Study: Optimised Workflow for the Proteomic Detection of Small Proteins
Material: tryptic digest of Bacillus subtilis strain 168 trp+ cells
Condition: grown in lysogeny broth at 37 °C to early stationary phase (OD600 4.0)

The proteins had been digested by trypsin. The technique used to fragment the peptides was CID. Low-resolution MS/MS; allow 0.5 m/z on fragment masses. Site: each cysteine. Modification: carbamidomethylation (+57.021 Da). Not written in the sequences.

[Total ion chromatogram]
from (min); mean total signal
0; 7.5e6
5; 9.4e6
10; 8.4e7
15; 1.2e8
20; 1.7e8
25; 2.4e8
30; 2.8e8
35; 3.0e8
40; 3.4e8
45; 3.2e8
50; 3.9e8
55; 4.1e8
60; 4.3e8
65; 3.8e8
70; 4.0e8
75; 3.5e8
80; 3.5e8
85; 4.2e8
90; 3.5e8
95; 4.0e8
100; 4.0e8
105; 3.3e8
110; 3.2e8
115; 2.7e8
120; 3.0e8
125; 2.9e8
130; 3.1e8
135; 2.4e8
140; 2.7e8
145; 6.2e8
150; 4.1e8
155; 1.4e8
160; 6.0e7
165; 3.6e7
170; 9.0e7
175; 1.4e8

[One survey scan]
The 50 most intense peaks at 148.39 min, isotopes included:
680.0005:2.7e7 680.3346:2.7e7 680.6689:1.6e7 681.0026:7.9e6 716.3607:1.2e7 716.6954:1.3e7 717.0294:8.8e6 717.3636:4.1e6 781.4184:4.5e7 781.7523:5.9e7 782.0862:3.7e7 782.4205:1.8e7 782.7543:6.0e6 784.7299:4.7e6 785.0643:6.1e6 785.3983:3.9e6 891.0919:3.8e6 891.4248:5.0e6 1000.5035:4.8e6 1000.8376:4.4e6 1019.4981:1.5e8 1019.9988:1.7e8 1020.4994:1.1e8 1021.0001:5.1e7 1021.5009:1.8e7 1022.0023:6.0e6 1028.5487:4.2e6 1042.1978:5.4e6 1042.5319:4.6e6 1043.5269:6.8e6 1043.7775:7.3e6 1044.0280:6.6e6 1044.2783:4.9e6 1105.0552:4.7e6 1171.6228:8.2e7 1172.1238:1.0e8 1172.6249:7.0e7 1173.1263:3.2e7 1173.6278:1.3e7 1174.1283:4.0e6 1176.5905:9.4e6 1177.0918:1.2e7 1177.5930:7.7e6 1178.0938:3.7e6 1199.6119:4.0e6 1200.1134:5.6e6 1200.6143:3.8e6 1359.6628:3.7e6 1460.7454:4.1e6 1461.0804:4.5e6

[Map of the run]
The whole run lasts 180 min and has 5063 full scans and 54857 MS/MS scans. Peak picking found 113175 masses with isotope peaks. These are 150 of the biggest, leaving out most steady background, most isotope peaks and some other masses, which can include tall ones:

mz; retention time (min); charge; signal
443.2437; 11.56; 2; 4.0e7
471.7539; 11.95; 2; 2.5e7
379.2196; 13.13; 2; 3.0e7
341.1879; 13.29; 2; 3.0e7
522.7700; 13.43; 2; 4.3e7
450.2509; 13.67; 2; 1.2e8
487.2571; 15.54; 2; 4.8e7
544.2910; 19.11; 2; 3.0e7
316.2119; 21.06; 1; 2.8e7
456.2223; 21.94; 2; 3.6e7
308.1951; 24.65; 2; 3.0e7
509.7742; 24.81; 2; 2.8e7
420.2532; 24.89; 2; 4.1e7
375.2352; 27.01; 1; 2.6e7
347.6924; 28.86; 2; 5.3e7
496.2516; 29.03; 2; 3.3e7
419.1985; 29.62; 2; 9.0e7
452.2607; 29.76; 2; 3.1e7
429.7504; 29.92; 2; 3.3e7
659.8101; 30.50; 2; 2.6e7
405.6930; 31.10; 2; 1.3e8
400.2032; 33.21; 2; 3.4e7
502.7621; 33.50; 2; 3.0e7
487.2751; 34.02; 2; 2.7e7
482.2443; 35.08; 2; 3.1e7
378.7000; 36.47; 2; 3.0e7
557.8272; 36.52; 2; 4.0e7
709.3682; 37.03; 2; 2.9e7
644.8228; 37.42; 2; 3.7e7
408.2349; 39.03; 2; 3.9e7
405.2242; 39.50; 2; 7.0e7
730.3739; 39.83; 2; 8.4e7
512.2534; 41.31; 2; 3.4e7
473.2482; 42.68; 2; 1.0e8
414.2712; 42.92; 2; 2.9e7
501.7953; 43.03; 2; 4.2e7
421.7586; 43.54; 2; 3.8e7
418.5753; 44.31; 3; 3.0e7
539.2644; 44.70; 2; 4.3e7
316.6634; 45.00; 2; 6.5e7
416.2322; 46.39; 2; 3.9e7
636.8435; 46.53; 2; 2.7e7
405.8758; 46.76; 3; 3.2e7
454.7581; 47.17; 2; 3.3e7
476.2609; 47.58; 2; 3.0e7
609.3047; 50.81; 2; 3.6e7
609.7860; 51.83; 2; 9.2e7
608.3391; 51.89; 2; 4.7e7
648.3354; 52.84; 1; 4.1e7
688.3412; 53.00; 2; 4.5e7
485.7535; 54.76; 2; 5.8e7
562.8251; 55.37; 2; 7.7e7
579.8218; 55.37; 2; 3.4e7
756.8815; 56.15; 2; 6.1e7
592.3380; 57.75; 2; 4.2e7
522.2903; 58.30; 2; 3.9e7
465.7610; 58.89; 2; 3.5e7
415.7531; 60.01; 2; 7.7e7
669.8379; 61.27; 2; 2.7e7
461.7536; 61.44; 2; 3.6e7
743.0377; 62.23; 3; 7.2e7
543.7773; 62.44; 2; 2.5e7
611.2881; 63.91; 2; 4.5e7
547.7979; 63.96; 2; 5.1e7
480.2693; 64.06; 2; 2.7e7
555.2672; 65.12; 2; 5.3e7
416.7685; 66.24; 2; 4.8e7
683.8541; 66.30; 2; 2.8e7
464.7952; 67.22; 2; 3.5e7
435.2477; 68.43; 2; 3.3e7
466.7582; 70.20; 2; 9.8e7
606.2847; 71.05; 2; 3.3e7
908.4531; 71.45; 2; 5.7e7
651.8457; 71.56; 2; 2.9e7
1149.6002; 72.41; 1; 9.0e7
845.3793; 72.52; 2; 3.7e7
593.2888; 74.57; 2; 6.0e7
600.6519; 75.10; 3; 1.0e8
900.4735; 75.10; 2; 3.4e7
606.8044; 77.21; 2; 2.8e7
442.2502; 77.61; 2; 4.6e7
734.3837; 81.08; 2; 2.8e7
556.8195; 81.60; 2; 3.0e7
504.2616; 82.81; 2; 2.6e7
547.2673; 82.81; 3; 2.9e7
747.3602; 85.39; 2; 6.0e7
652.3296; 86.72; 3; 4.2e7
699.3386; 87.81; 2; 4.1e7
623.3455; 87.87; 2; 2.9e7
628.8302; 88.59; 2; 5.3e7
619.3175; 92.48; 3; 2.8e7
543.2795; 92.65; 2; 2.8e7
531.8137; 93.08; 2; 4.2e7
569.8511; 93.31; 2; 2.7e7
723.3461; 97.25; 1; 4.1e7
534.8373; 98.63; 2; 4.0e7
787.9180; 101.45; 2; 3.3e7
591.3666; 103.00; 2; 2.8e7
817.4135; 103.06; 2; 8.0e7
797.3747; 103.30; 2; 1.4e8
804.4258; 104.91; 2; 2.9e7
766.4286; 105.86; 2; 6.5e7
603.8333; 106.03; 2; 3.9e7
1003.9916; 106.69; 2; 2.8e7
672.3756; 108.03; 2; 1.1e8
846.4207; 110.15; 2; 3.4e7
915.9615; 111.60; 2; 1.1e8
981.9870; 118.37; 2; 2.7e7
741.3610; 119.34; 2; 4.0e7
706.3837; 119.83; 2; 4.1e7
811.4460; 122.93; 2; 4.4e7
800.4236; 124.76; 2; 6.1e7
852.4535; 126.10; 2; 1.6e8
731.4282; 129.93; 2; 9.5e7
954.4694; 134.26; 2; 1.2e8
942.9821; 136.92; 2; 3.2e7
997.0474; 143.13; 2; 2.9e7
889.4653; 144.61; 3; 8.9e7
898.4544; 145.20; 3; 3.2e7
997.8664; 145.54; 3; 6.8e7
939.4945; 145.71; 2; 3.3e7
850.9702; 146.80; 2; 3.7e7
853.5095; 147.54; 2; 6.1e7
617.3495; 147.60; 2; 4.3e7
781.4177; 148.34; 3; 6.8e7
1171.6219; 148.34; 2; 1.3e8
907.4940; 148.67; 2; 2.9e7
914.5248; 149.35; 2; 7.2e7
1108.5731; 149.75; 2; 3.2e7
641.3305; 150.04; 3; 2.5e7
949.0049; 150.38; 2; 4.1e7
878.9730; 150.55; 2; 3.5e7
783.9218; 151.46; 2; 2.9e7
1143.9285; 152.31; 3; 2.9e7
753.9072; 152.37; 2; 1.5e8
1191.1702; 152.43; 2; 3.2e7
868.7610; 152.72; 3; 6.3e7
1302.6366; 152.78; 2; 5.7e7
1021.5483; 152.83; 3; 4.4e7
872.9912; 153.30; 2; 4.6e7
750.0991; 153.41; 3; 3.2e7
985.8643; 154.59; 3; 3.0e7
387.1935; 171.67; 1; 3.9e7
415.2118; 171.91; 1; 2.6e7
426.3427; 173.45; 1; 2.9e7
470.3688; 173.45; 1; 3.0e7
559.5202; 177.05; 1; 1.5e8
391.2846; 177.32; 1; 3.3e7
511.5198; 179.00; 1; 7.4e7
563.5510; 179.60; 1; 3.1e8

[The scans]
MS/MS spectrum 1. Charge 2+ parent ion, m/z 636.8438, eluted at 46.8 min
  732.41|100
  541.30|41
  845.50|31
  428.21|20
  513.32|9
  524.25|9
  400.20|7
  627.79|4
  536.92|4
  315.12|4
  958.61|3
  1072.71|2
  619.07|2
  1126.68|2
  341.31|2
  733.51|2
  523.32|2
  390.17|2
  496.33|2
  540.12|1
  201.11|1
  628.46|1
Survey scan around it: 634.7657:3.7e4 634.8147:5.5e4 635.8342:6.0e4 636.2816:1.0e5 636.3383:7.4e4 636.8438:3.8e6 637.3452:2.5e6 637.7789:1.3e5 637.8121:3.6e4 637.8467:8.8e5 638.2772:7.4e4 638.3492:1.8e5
Peak assignments:
732.41 → y8
845.50 → y9 +I
958.61 → y10 +I
1072.71 → y11 +N
536.92 → y11 2+
315.12 → b3 +AEN
428.21 → b4 +I
541.30 → b5 +I
1126.68 → b12
523.32 → b5-H2O
524.25 → b5-NH3
400.20 → a4
513.32 → a5
627.79 → parent-H2O 2+
733.51 → y8 iso1
Call: AENIIPTSTGAAK
Reliability: 90%
Alternative assignments: -

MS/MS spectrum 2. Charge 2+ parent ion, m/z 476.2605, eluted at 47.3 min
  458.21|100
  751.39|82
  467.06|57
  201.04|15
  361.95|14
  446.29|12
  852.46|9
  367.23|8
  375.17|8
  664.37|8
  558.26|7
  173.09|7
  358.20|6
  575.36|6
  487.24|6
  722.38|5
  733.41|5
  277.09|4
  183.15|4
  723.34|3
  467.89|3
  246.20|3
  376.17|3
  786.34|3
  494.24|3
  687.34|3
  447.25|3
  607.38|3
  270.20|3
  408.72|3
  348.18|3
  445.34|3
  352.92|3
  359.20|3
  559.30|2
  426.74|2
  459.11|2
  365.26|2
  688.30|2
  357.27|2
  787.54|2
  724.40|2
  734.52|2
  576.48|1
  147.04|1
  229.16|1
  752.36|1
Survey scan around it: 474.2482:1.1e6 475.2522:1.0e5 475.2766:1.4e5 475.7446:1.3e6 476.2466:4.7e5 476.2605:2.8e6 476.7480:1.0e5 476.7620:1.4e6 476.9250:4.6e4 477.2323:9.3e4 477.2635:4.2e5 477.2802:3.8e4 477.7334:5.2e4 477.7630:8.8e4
Peak assignments:
365.26 → y3 +FAK
494.24 → y4 +E
607.38 → y5 +L
664.37 → y6 +G
751.39 → y7 +S
852.46 → y8 +T
426.74 → y8 2+
201.04 → b2 +VT
458.21 → b5 +SGL
348.18 → y3-NH3
733.41 → y7-H2O
367.23 → y7-H2O 2+
183.15 → b2-H2O
270.20 → b3-H2O
173.09 → a2
467.06 → parent-H2O 2+
459.11 → b5 iso1
734.52 → y7-H2O iso1
752.36 → y7 iso1
Call: VTSGLEFAK
Reliability: 99%
Alternative assignments: -

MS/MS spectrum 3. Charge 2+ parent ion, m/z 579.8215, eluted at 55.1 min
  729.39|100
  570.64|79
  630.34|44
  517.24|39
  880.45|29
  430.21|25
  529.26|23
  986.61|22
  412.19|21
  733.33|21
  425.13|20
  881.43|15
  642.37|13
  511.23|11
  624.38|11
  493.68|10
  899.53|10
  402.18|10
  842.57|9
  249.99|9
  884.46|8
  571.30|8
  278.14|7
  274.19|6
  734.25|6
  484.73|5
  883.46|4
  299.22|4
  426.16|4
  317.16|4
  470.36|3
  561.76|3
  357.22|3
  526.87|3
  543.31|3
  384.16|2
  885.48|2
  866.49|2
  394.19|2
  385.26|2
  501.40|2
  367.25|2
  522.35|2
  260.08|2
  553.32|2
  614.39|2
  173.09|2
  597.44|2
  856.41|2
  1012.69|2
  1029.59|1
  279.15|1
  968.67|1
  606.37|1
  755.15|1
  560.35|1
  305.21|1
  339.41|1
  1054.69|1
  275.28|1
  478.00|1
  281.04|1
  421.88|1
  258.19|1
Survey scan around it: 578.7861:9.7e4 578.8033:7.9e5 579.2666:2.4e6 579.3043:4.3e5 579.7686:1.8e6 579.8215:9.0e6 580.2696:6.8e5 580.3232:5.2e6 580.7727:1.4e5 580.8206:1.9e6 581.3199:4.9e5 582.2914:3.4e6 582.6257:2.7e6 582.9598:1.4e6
Peak assignments:
305.21 → y3 +SAK
517.24 → y5 +PD
630.34 → y6 +L
729.39 → y7 +V
842.57 → y8 +I
899.53 → y9 +G
986.61 → y10 +S
493.68 → y10 2+
317.16 → b4
430.21 → b5 +I
529.26 → b6 +V
642.37 → b7 +L
484.73 → y10-H2O 2+
299.22 → b4-H2O
412.19 → b5-H2O
511.23 → b6-H2O
624.38 → b7-H2O
402.18 → a5 or y4-H2O
570.64 → parent-H2O 2+
Call: TASGIVLPDSAK
Reliability: 99%
Alternative assignments: -

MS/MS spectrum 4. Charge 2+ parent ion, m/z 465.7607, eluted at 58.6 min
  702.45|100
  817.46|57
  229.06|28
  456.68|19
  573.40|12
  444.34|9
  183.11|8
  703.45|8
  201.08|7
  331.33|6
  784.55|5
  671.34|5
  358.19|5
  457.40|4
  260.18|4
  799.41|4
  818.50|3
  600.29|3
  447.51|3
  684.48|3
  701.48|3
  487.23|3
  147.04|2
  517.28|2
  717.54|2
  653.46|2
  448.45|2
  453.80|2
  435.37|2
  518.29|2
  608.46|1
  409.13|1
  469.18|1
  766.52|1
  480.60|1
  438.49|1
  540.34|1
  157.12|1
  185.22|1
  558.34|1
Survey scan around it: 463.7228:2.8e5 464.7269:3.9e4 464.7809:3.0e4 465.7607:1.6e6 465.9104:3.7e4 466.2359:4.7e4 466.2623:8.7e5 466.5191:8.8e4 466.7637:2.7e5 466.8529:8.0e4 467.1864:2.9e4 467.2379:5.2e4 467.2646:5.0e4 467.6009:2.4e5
Peak assignments:
147.04 → y1 +K
260.18 → y2 +L
331.33 → y3 +A
444.34 → y4 +L
573.40 → y5 +E
702.45 → y6 +E
817.46 → y7 +D
229.06 → b2 +ID
358.19 → b3 +E
487.23 → b4 +E
600.29 → b5 +L
671.34 → b6 +A
784.55 → b7 +L
684.48 → y6-H2O
799.41 → y7-H2O
201.08 → a2
456.68 → parent-H2O 2+
703.45 → y6 iso1
818.50 → y7 iso1
Call: IDEELALK
Reliability: 99%
Alternative assignments: -

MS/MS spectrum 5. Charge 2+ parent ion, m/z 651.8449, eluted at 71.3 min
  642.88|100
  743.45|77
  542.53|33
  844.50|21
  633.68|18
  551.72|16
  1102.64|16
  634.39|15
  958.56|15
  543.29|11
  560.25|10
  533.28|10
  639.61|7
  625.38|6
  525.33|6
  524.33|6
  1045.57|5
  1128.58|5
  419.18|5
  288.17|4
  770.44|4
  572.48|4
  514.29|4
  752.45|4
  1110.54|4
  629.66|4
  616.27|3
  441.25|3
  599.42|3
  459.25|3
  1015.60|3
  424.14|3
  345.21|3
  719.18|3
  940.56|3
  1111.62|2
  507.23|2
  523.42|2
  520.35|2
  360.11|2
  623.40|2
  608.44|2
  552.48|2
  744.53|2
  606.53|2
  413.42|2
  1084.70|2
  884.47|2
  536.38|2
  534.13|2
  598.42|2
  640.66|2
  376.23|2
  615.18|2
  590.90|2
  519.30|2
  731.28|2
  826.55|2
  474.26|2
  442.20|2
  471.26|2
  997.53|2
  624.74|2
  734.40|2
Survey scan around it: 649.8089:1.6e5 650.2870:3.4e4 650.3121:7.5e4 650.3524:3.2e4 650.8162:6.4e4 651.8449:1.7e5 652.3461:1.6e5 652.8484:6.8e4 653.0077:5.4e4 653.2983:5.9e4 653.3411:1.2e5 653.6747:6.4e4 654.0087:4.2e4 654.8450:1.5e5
Peak assignments:
288.17 → y2 +IR
419.18 → y3 +M
533.28 → y4 +N
743.45 → y6 +PI
844.50 → y7 +T
958.56 → y8 +N
1045.57 → y9 +S
523.42 → y9 2+
1102.64 → y10 +G
551.72 → y10 2+
608.44 → y11 2+ +L
345.21 → b4
459.25 → b5 +N
560.25 → b6 +T
770.44 → b8 +PI
884.47 → b9 +N
1015.60 → b10 +M
1128.58 → b11 +I
940.56 → y8-H2O
441.25 → b5-H2O
752.45 → b8-H2O
997.53 → b10-H2O
1110.54 → b11-H2O
642.88 → parent-H2O 2+
534.13 → y4 iso1
744.53 → y6 iso1
Call: SLGSNTPINMIR
Reliability: 99%
Alternative assignments: -

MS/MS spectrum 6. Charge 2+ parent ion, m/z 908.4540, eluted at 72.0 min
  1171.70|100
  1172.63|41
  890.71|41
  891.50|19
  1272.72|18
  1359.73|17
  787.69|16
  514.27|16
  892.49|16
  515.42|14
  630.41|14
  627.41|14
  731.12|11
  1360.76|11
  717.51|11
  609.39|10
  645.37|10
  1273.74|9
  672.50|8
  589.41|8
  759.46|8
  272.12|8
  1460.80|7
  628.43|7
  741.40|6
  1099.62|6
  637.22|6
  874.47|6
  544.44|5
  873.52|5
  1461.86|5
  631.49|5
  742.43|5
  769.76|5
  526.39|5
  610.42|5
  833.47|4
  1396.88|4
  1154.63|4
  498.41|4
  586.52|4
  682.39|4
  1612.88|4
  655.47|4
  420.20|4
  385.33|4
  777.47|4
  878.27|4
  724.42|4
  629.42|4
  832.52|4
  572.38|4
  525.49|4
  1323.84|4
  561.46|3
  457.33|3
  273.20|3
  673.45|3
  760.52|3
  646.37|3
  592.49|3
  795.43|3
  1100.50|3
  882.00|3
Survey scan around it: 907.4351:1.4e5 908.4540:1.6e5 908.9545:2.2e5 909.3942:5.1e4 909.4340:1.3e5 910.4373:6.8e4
Peak assignments:
420.20 → y4
630.41 → y6 +PL
717.51 → y7 +S
832.52 → y8 +D
1171.70 → y11 +PNQ
586.52 → y11 2+
1272.72 → y12 +T
1359.73 → y13 +S
1460.80 → y14 +T
731.12 → y14 2+
787.69 → y15 2+ +I
457.33 → b4
544.44 → b5 +S
645.37 → b6 +T
1099.62 → b10
1396.88 → b13 +SPL
1612.88 → b15 +SE
1154.63 → y11-NH3
526.39 → b5-H2O
627.41 → b6-H2O
724.42 → b7-H2O
628.43 → b6-H2O iso1
631.49 → y6 iso1
646.37 → b6 iso1
1100.50 → b10 iso1
1172.63 → y11 iso1
1273.74 → y12 iso1
1360.76 → y13 iso1
1461.86 → y14 iso1
Call: LEITSTPNQDSPLSEGK
Reliability: 99%
Alternative assignments: -

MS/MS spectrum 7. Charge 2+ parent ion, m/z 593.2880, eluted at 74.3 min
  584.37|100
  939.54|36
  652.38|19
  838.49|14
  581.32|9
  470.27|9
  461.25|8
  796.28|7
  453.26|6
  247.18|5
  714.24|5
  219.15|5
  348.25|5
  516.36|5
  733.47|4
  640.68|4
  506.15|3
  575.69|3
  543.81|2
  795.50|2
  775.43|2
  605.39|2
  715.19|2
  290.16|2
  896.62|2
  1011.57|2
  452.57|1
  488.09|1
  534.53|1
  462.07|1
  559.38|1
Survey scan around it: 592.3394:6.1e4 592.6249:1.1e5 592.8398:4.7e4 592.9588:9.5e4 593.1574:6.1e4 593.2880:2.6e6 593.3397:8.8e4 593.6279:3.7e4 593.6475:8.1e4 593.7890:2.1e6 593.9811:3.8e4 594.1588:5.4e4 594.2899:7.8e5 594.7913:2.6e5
Peak assignments:
290.16 → y2 +DR
453.26 → y3 +Y
581.32 → y4 +Q
652.38 → y5 +A
838.49 → y6 +W
939.54 → y7 +T
470.27 → y7 2+
543.81 → y8 2+ +F
247.18 → b2 +VF
348.25 → b3 +T
605.39 → b5 +WA
733.47 → b6 +Q
1011.57 → b8 +YD
461.25 → y7-H2O 2+
516.36 → b4-H2O
219.15 → a2
584.37 → parent-H2O 2+
Call: VFTWAQYDR
Reliability: 99%
Alternative assignments: -

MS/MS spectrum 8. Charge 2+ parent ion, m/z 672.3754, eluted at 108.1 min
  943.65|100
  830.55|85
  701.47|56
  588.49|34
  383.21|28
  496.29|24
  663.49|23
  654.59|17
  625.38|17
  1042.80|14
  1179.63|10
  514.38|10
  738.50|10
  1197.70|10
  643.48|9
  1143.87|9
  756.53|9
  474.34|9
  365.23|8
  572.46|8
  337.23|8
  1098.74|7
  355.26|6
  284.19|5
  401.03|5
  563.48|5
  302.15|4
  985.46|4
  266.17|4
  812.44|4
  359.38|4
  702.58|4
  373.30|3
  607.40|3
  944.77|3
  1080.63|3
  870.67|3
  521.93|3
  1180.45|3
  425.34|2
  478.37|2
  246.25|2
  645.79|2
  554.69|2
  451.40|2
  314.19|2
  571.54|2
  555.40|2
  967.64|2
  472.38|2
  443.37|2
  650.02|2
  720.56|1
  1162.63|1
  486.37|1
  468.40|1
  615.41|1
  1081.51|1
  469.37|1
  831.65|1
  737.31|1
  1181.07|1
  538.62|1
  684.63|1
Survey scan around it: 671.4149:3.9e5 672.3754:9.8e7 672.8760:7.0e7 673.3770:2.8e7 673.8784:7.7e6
Peak assignments:
246.25 → y2 +VK
359.38 → y3 +L
474.34 → y4 +D
588.49 → y5 +N
701.47 → y6 +L
830.55 → y7 +E
943.65 → y8 +L
1042.80 → y9 +V
521.93 → y9 2+
1143.87 → y10 +T
572.46 → y10 2+
302.15 → b3 +EAT
514.38 → b5 +VL
643.48 → b6 +E
756.53 → b7 +L
870.67 → b8 +N
985.46 → b9 +D
1098.74 → b10 +L
1197.70 → b11 +V
563.48 → y10-H2O 2+
284.19 → b3-H2O
383.21 → b4-H2O
496.29 → b5-H2O
625.38 → b6-H2O
738.50 → b7-H2O
1080.63 → b10-H2O
1179.63 → b11-H2O
373.30 → a4
663.49 → parent-H2O 2+
702.58 → y6 iso1
831.65 → y7 iso1
944.77 → y8 iso1
1081.51 → b10-H2O iso1
1180.45 → b11-H2O iso1
Call: EATVLELNDLVK
Reliability: 99%
Alternative assignments: -

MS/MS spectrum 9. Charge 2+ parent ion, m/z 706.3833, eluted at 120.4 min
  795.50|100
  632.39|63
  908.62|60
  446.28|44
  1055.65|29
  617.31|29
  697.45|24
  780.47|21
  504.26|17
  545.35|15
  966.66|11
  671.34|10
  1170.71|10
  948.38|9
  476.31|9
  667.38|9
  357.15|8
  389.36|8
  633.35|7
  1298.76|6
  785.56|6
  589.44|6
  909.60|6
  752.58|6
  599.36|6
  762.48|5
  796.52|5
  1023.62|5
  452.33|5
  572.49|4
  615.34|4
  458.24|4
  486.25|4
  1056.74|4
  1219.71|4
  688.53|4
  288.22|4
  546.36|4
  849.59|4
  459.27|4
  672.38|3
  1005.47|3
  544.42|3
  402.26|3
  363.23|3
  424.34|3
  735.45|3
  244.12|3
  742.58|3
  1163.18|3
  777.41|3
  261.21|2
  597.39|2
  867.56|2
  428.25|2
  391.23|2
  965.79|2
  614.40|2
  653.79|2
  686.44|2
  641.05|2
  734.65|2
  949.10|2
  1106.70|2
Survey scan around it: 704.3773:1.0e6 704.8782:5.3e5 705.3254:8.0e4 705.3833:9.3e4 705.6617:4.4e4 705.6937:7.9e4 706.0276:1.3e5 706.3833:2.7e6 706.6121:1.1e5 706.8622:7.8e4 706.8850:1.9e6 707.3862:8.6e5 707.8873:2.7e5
Peak assignments:
288.22 → y2 +LR
389.36 → y3 +T
446.28 → y4 +G
545.35 → y5 +V
632.39 → y6 +S
795.50 → y7 +Y
908.62 → y8 +L
1055.65 → y9 +F
1170.71 → y10 +D
1298.76 → y12 +GA
357.15 → b4
504.26 → b5 +F
617.31 → b6 +L
780.47 → b7 +Y
867.56 → b8 +S
966.66 → b9 +V
1023.62 → b10 +G
428.25 → y4-H2O
614.40 → y6-H2O
615.34 → y6-NH3
777.41 → y7-H2O
486.25 → b5-H2O
599.36 → b6-H2O
762.48 → b7-H2O
849.59 → b8-H2O
1005.47 → b10-H2O
1106.70 → b11-H2O
1219.71 → b12-H2O
476.31 → a5
589.44 → a6
697.45 → parent-H2O 2+
546.36 → y5 iso1
633.35 → y6 iso1
796.52 → y7 iso1
909.60 → y8 iso1
1056.74 → y9 iso1
Call: IGADFLYSVGTLR
Reliability: 99%
Alternative assignments: -

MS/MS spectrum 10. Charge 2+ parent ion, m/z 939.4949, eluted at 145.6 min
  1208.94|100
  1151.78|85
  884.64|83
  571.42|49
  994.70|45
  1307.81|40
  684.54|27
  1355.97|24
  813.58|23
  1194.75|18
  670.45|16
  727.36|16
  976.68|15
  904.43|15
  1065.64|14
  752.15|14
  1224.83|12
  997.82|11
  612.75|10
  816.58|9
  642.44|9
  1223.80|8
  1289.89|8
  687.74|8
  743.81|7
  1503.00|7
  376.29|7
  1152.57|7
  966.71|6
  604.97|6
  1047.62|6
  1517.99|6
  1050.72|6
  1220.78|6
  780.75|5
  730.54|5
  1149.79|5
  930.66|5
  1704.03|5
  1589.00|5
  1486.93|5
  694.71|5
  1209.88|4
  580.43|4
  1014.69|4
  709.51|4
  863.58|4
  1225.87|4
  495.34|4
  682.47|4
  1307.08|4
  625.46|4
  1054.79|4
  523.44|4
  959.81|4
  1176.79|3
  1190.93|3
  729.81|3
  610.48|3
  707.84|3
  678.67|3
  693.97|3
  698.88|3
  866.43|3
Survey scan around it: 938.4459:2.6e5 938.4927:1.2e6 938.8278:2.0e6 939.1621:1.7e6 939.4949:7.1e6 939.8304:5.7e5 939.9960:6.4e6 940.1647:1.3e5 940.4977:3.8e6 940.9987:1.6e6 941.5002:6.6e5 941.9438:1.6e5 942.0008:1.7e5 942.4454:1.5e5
Peak assignments:
571.42 → y5
684.54 → y6 +L
813.58 → y7 +E
884.64 → y8 +A
997.82 → y9 +I
1054.79 → y10 +G
1151.78 → y11 +P
1208.94 → y12 +G
604.97 → y12 2+
1355.97 → y13 +F
678.67 → y13 2+
1503.00 → y14 +F
752.15 → y14 2+
816.58 → y15 2+ +E
376.29 → b3 +FVE
523.44 → b4 +F
670.45 → b5 +F
727.36 → b6 +G
994.70 → b9 +PGI
1065.64 → b10 +A
1194.75 → b11 +E
1307.81 → b12 +L
1517.99 → b14 +PL
1589.00 → b15 +A
1704.03 → b16 +D
1190.93 → y12-H2O
709.51 → b6-H2O
863.58 → b8-H2O
976.68 → b9-H2O
1047.62 → b10-H2O
1176.79 → b11-H2O
1289.89 → b12-H2O
495.34 → a4
642.44 → a5
966.71 → a9
930.66 → parent-H2O 2+
1209.88 → y12 iso1
Call: FVEFFGPGIAELPLADR
Reliability: 99%
Alternative assignments: -

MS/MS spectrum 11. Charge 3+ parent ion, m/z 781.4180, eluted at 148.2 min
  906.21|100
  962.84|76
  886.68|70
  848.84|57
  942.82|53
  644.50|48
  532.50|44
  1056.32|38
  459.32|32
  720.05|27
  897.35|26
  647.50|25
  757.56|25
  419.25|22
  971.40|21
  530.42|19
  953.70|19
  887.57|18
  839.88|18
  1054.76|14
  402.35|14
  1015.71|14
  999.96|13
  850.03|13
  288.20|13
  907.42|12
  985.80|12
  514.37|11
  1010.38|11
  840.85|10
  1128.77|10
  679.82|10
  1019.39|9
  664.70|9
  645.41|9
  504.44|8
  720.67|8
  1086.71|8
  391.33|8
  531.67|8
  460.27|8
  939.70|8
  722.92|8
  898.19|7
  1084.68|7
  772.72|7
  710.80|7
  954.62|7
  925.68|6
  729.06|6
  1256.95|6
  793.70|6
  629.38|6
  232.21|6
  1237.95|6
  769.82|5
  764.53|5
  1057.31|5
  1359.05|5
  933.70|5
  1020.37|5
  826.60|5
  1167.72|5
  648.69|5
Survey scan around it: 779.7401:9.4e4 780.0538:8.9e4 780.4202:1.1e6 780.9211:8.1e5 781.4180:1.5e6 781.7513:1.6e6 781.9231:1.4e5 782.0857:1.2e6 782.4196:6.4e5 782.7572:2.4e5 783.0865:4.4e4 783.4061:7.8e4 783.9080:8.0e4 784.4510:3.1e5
Peak assignments:
232.21 → y2 +GR
402.35 → y4 +GI
459.32 → y5 +G
530.42 → y6 +A
644.50 → y7 +N
757.56 → y8 +I
886.68 → y9 +E
985.80 → y10 +V
1086.71 → y11 +T
664.70 → y13 2+ +IQ
848.84 → y17 2+
906.21 → y18 2+ +D
962.84 → y19 2+ +I
1019.39 → y20 2+ +I
419.25 → b4
532.50 → b5 +I
647.50 → b6 +D
1015.71 → b10
1128.77 → b11 +I
1256.95 → b12 +Q
679.82 → b13 2+ +T
729.06 → b14 2+ +V
793.70 → b15 2+ +E
942.82 → b18 2+ +INA
971.40 → b19 2+ +G
999.96 → b20 2+ +G
1056.32 → b21 2+ +I
1084.68 → b22 2+ +G
953.70 → y19-H2O 2+
1010.38 → y20-H2O 2+
288.20 → b3-H2O
514.37 → b5-H2O
720.05 → b14-H2O 2+
933.70 → b18-H2O 2+
391.33 → a4
504.44 → a5
460.27 → y5 iso1
645.41 → y7 iso1
648.69 → b6 iso1
887.57 → y9 iso1
Call: GTFIIDPDGVIQTVEINAGGIGR
Reliability: 99%
Alternative assignments: -

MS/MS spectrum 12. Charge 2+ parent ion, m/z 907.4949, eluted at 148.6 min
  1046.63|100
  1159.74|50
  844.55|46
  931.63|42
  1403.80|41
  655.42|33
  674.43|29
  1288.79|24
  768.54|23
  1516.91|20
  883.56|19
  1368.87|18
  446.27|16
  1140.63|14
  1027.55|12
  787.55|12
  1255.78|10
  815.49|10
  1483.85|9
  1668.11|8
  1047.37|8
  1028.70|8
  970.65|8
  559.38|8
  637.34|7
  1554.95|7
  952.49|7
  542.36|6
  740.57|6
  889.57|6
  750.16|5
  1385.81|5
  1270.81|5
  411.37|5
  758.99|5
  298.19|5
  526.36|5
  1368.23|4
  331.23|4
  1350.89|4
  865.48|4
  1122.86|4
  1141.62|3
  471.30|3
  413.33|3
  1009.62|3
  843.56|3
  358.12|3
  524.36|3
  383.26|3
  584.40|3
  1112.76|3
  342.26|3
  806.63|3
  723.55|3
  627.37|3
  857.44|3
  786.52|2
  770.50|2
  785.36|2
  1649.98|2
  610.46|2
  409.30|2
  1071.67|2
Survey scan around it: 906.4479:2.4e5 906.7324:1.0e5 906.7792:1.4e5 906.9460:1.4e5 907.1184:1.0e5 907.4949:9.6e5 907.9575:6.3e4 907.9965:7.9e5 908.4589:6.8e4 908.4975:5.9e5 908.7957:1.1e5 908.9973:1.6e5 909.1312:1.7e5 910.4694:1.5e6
Peak assignments:
331.23 → y3 +ALK
446.27 → y4 +D
559.38 → y5 +I
674.43 → y6 +D
787.55 → y7 +L
844.55 → y8 +G
931.63 → y9 +S
1046.63 → y10 +D
1159.74 → y11 +I
1288.79 → y12 +E
1403.80 → y13 +D
1516.91 → y14 +L
758.99 → y14 2+
815.49 → y15 2+ +I
298.19 → b3 +IAI
411.37 → b4 +L
526.36 → b5 +D
655.42 → b6 +E
768.54 → b7 +I
883.56 → b8 +D
970.65 → b9 +S
1027.55 → b10 +G
1140.63 → b11 +L
1255.78 → b12 +D
1368.87 → b13 +I
1483.85 → b14 +D
1554.95 → b15 +A
1668.11 → b16 +L
542.36 → y5-NH3
770.50 → y7-NH3
1270.81 → y12-H2O
1385.81 → y13-H2O
637.34 → b6-H2O
865.48 → b8-H2O
1009.62 → b10-H2O
1350.89 → b13-H2O
1649.98 → b16-H2O
627.37 → a6
740.57 → a7
1112.76 → a11
Call: IAILDEIDSGLDIDALK
Reliability: 99%
Alternative assignments: -

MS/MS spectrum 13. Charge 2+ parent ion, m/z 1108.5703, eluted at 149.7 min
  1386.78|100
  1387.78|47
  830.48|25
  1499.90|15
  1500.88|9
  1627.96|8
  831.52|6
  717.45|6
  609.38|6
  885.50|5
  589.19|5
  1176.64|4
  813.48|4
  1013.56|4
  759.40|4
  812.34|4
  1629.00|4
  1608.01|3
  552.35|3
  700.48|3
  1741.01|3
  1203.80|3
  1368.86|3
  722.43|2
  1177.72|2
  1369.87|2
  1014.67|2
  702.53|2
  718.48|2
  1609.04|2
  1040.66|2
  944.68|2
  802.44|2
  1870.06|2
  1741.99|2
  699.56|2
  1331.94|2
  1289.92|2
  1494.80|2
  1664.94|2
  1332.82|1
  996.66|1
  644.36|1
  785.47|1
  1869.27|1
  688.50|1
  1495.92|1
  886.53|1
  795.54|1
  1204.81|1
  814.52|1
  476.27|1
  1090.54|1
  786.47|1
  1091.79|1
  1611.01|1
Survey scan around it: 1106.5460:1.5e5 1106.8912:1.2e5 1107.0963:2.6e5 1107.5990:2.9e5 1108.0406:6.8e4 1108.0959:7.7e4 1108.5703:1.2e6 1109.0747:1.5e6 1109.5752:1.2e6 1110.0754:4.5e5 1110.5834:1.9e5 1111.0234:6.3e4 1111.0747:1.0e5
Peak assignments:
552.35 → y5
609.38 → y6 +G
722.43 → y7 +L
885.50 → y8 +Y
1013.56 → y9 +Q
1176.64 → y10 +Y
1386.78 → y12 +PL
1499.90 → y13 +I
1627.96 → y14 +Q
1741.01 → y15 +L
476.27 → b5
717.45 → b7 +LQ
830.48 → b8 +I
1040.66 → b10 +PL
1203.80 → b11 +Y
1494.80 → b13 +QY
1608.01 → b14 +L
1664.94 → b15 +G
1368.86 → y12-H2O
1870.06 → y16-H2O
700.48 → b7-NH3
813.48 → b8-NH3
718.48 → b7 iso1
814.52 → b8-NH3 iso1
831.52 → b8 iso1
886.53 → y8 iso1
1014.67 → y9 iso1
1177.72 → y10 iso1
1204.81 → b11 iso1
1369.87 → y12-H2O iso1
1387.78 → y12 iso1
1495.92 → b13 iso1
1500.88 → y13 iso1
1609.04 → b14 iso1
1629.00 → y14 iso1
1741.99 → y15 iso1
Call: AAADFLQIPLYQYLGGFNSK
Reliability: 99%
Alternative assignments: -

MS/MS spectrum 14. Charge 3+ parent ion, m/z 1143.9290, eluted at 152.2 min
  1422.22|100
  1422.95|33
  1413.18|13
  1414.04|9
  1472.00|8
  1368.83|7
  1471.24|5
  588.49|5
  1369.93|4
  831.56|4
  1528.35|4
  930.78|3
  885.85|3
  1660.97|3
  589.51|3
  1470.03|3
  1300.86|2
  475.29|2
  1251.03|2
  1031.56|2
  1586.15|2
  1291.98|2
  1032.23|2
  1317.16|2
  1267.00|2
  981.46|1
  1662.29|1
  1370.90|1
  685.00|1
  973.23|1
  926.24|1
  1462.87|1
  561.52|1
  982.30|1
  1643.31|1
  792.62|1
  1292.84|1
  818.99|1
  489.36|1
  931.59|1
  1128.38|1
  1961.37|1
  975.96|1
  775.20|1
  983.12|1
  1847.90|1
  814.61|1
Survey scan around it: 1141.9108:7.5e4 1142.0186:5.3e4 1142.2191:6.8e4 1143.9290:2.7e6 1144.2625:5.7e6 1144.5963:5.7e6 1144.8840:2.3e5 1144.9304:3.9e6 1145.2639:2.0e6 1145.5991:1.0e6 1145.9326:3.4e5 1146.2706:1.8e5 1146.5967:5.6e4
Peak assignments:
589.51 → y5
831.56 → y7 +NQ
930.78 → y8 +V
1368.83 → y12
1470.03 → y13 +T
885.85 → y15 2+ +WN
1422.22 → y24 2+
1471.24 → y25 2+ +V
489.36 → b4
588.49 → b5 +V
1660.97 → b14
1251.03 → b21 2+
931.59 → y8 iso1
1369.93 → y12 iso1
Call: FDILVPITEFDRDVWNTPNNIVNQLSELK
Reliability: 90%
Alternative assignments: -

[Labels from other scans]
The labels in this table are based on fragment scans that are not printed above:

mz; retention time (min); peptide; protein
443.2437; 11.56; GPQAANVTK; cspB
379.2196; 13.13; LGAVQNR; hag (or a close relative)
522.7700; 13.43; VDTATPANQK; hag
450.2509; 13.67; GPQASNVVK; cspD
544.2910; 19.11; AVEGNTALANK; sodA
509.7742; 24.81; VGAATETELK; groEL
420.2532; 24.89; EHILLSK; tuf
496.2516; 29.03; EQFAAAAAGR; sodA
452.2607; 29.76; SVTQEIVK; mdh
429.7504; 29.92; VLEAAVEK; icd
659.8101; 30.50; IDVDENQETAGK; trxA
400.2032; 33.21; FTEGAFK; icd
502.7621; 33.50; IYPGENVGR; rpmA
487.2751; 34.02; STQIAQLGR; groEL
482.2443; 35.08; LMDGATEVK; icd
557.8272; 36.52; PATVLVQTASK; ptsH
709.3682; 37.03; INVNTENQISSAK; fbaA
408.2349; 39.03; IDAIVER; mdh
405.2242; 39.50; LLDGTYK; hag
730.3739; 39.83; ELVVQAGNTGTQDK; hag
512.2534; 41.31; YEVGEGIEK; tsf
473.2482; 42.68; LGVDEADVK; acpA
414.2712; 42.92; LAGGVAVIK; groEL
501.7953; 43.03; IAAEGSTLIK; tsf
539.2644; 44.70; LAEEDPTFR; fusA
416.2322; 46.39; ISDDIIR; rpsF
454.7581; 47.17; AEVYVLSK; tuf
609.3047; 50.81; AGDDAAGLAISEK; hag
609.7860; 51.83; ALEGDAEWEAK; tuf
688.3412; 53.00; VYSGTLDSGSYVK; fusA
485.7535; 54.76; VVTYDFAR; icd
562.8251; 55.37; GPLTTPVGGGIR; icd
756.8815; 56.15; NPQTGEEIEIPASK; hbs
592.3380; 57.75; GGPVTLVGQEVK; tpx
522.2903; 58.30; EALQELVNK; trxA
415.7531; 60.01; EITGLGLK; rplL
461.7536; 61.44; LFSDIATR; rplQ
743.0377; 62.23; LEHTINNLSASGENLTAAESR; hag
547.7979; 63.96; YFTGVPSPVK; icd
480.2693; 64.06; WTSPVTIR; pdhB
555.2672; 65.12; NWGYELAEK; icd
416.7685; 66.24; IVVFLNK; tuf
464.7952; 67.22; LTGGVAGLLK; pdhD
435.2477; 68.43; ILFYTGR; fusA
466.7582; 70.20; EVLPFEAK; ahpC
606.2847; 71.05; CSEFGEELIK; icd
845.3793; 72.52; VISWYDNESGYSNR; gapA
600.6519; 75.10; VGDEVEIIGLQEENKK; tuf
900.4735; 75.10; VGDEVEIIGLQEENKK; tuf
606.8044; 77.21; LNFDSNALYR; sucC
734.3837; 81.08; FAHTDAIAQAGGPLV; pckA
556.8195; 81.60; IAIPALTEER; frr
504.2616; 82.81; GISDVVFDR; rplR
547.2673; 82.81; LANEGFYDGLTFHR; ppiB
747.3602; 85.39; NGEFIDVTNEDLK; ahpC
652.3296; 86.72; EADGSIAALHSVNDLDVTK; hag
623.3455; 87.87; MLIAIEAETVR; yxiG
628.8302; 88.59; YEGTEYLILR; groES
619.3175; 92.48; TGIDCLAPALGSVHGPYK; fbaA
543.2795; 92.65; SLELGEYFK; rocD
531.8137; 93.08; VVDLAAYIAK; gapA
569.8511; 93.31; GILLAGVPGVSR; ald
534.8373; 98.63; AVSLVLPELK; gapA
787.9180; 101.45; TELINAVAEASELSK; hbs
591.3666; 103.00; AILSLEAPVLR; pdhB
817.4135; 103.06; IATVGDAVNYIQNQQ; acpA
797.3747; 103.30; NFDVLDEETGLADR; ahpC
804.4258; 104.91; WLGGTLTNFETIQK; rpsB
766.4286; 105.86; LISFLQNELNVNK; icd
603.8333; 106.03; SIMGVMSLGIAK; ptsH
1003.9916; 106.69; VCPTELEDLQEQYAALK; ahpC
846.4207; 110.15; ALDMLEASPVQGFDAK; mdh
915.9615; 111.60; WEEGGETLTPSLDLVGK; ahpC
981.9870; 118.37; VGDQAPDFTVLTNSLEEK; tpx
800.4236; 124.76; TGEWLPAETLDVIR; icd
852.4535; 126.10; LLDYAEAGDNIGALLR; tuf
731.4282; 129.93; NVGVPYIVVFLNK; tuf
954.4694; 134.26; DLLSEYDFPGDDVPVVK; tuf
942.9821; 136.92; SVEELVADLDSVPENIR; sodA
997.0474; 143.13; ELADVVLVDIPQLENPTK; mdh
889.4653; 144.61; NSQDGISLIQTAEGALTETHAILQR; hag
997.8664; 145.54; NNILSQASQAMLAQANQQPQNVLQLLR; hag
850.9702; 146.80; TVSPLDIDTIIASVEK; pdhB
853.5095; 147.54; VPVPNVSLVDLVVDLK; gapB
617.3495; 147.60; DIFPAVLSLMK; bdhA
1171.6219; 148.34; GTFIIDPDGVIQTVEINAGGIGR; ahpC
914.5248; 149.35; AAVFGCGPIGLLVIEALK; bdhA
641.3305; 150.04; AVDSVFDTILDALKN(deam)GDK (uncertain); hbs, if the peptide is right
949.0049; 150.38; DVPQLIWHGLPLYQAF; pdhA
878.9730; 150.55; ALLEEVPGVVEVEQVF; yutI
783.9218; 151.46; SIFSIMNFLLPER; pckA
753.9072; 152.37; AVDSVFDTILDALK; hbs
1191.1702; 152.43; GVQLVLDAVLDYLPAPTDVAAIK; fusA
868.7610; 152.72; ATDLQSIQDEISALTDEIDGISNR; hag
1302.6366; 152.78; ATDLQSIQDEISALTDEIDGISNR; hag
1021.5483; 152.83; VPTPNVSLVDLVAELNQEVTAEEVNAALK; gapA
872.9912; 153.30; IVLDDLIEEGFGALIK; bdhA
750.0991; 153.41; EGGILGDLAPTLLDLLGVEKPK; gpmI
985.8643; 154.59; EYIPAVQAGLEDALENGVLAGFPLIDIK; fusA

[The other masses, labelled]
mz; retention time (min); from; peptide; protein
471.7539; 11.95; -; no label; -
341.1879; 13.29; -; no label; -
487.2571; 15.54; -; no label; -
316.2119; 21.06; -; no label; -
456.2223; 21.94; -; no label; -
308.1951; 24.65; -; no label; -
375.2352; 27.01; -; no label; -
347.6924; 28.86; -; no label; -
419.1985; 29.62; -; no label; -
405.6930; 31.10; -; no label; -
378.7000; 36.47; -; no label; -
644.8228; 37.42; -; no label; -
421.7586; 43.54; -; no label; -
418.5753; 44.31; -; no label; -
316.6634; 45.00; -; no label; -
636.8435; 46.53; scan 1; AENIIPTSTGAAK; gapA
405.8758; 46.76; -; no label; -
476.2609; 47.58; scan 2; VTSGLEFAK; ppiB
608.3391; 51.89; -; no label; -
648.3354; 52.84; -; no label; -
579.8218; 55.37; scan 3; TASGIVLPDSAK; groES
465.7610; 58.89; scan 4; IDEELALK; rpsP
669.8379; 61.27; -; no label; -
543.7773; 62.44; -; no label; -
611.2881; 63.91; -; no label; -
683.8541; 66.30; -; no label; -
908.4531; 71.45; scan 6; LEITSTPNQDSPLSEGK; sodA
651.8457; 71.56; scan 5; SLGSNTPINMIR; rpsE
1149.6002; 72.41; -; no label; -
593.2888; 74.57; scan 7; VFTWAQYDR; icd
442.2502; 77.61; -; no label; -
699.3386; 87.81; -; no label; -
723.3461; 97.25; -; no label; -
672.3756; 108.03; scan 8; EATVLELNDLVK; rplL
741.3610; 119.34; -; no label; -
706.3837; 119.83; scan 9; IGADFLYSVGTLR; fusA
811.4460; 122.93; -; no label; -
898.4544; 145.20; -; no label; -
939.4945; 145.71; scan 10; FVEFFGPGIAELPLADR; citB
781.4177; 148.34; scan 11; GTFIIDPDGVIQTVEINAGGIGR; ahpC
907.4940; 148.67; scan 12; IAILDEIDSGLDIDALK; sufC
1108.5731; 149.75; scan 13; AAADFLQIPLYQYLGGFNSK; eno
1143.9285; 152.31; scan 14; FDILVPITEFDRDVWNTPNNIVNQLSELK; dltC
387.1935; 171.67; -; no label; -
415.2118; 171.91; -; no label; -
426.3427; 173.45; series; probably a PEG-type polymer or detergent, in a series with steps of C2H4O; -
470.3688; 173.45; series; probably a PEG-type polymer or detergent, in a series with steps of C2H4O; -
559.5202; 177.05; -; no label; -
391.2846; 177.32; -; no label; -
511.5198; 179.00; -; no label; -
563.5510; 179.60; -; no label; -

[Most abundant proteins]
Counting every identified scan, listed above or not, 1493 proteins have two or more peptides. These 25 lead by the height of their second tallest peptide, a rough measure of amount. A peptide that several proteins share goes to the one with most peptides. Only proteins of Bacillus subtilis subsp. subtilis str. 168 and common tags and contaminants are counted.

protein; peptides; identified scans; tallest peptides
Elongation factor Tu (tuf, P33166); 62; 387; 1.6e8 1.5e8 1.4e8
Alkyl hydroperoxide reductase C (ahpC, P80239); 30; 114; 1.4e8 1.3e8 1.1e8
Flagellin (hag, P02968); 61; 284; 1.0e8 8.9e7 8.4e7
Large ribosomal subunit protein bL12 (rplL, P02394); 10; 56; 1.1e8 8.9e7 7.7e7
Acyl carrier protein (acpA, P80643); 3; 21; 1.0e8 8.0e7 1.6e7
Isocitrate dehydrogenase [NADP] (icd, P39126); 35; 153; 7.7e7 6.5e7 6.1e7
DNA-binding protein HU 1 (hbs, P08821); 23; 83; 1.5e8 6.1e7 3.3e7
(R,R)-butanediol dehydrogenase (bdhA, O34788); 22; 113; 7.2e7 4.6e7 4.3e7
Elongation factor G (fusA, P80868); 52; 242; 4.5e7 4.3e7 4.3e7
Glyceraldehyde-3-phosphate dehydrogenase 1 (gapA, P09124); 49; 160; 4.4e7 4.2e7 4.0e7
Phosphocarrier protein HPr (ptsH, P08877); 14; 107; 4.0e7 3.9e7 1.5e7
Malate dehydrogenase (mdh, P49814); 29; 139; 3.9e7 3.4e7 3.1e7
Elongation factor Ts (tsf, P80700); 30; 116; 4.2e7 3.4e7 3.0e7
Co-chaperonin GroES (groES, P28599); 7; 19; 5.3e7 3.4e7 2.4e7
Superoxide dismutase [Mn] (sodA, P54375); 32; 97; 5.7e7 3.3e7 3.2e7
Chaperonin GroEL (groEL, P28598); 59; 277; 3.5e7 2.9e7 2.9e7
Peptidyl-prolyl cis-trans isomerase B (ppiB, P35137); 14; 42; 3.0e7 2.9e7 1.6e7
Phosphoenolpyruvate carboxykinase (ATP) (pckA, P54418); 43; 142; 2.9e7 2.8e7 2.4e7
Probable fructose-bisphosphate aldolase (fbaA, P13243); 51; 121; 2.9e7 2.8e7 2.5e7
Pyruvate dehydrogenase E1 component subunit beta (pdhB, P21882); 24; 83; 3.7e7 2.8e7 2.7e7
Thiol peroxidase (tpx, P80864); 13; 68; 4.2e7 2.7e7 1.8e7
Thioredoxin (trxA, P14949); 10; 30; 3.9e7 2.6e7 2.2e7
Pyruvate dehydrogenase E1 component subunit alpha (pdhA, P21881); 31; 98; 4.1e7 2.5e7 1.6e7
Dihydrolipoyl dehydrogenase (pdhD, P21880); 32; 95; 3.5e7 2.5e7 2.3e7
Ornithine aminotransferase (rocD, P38021); 32; 86; 2.8e7 2.5e7 2.3e7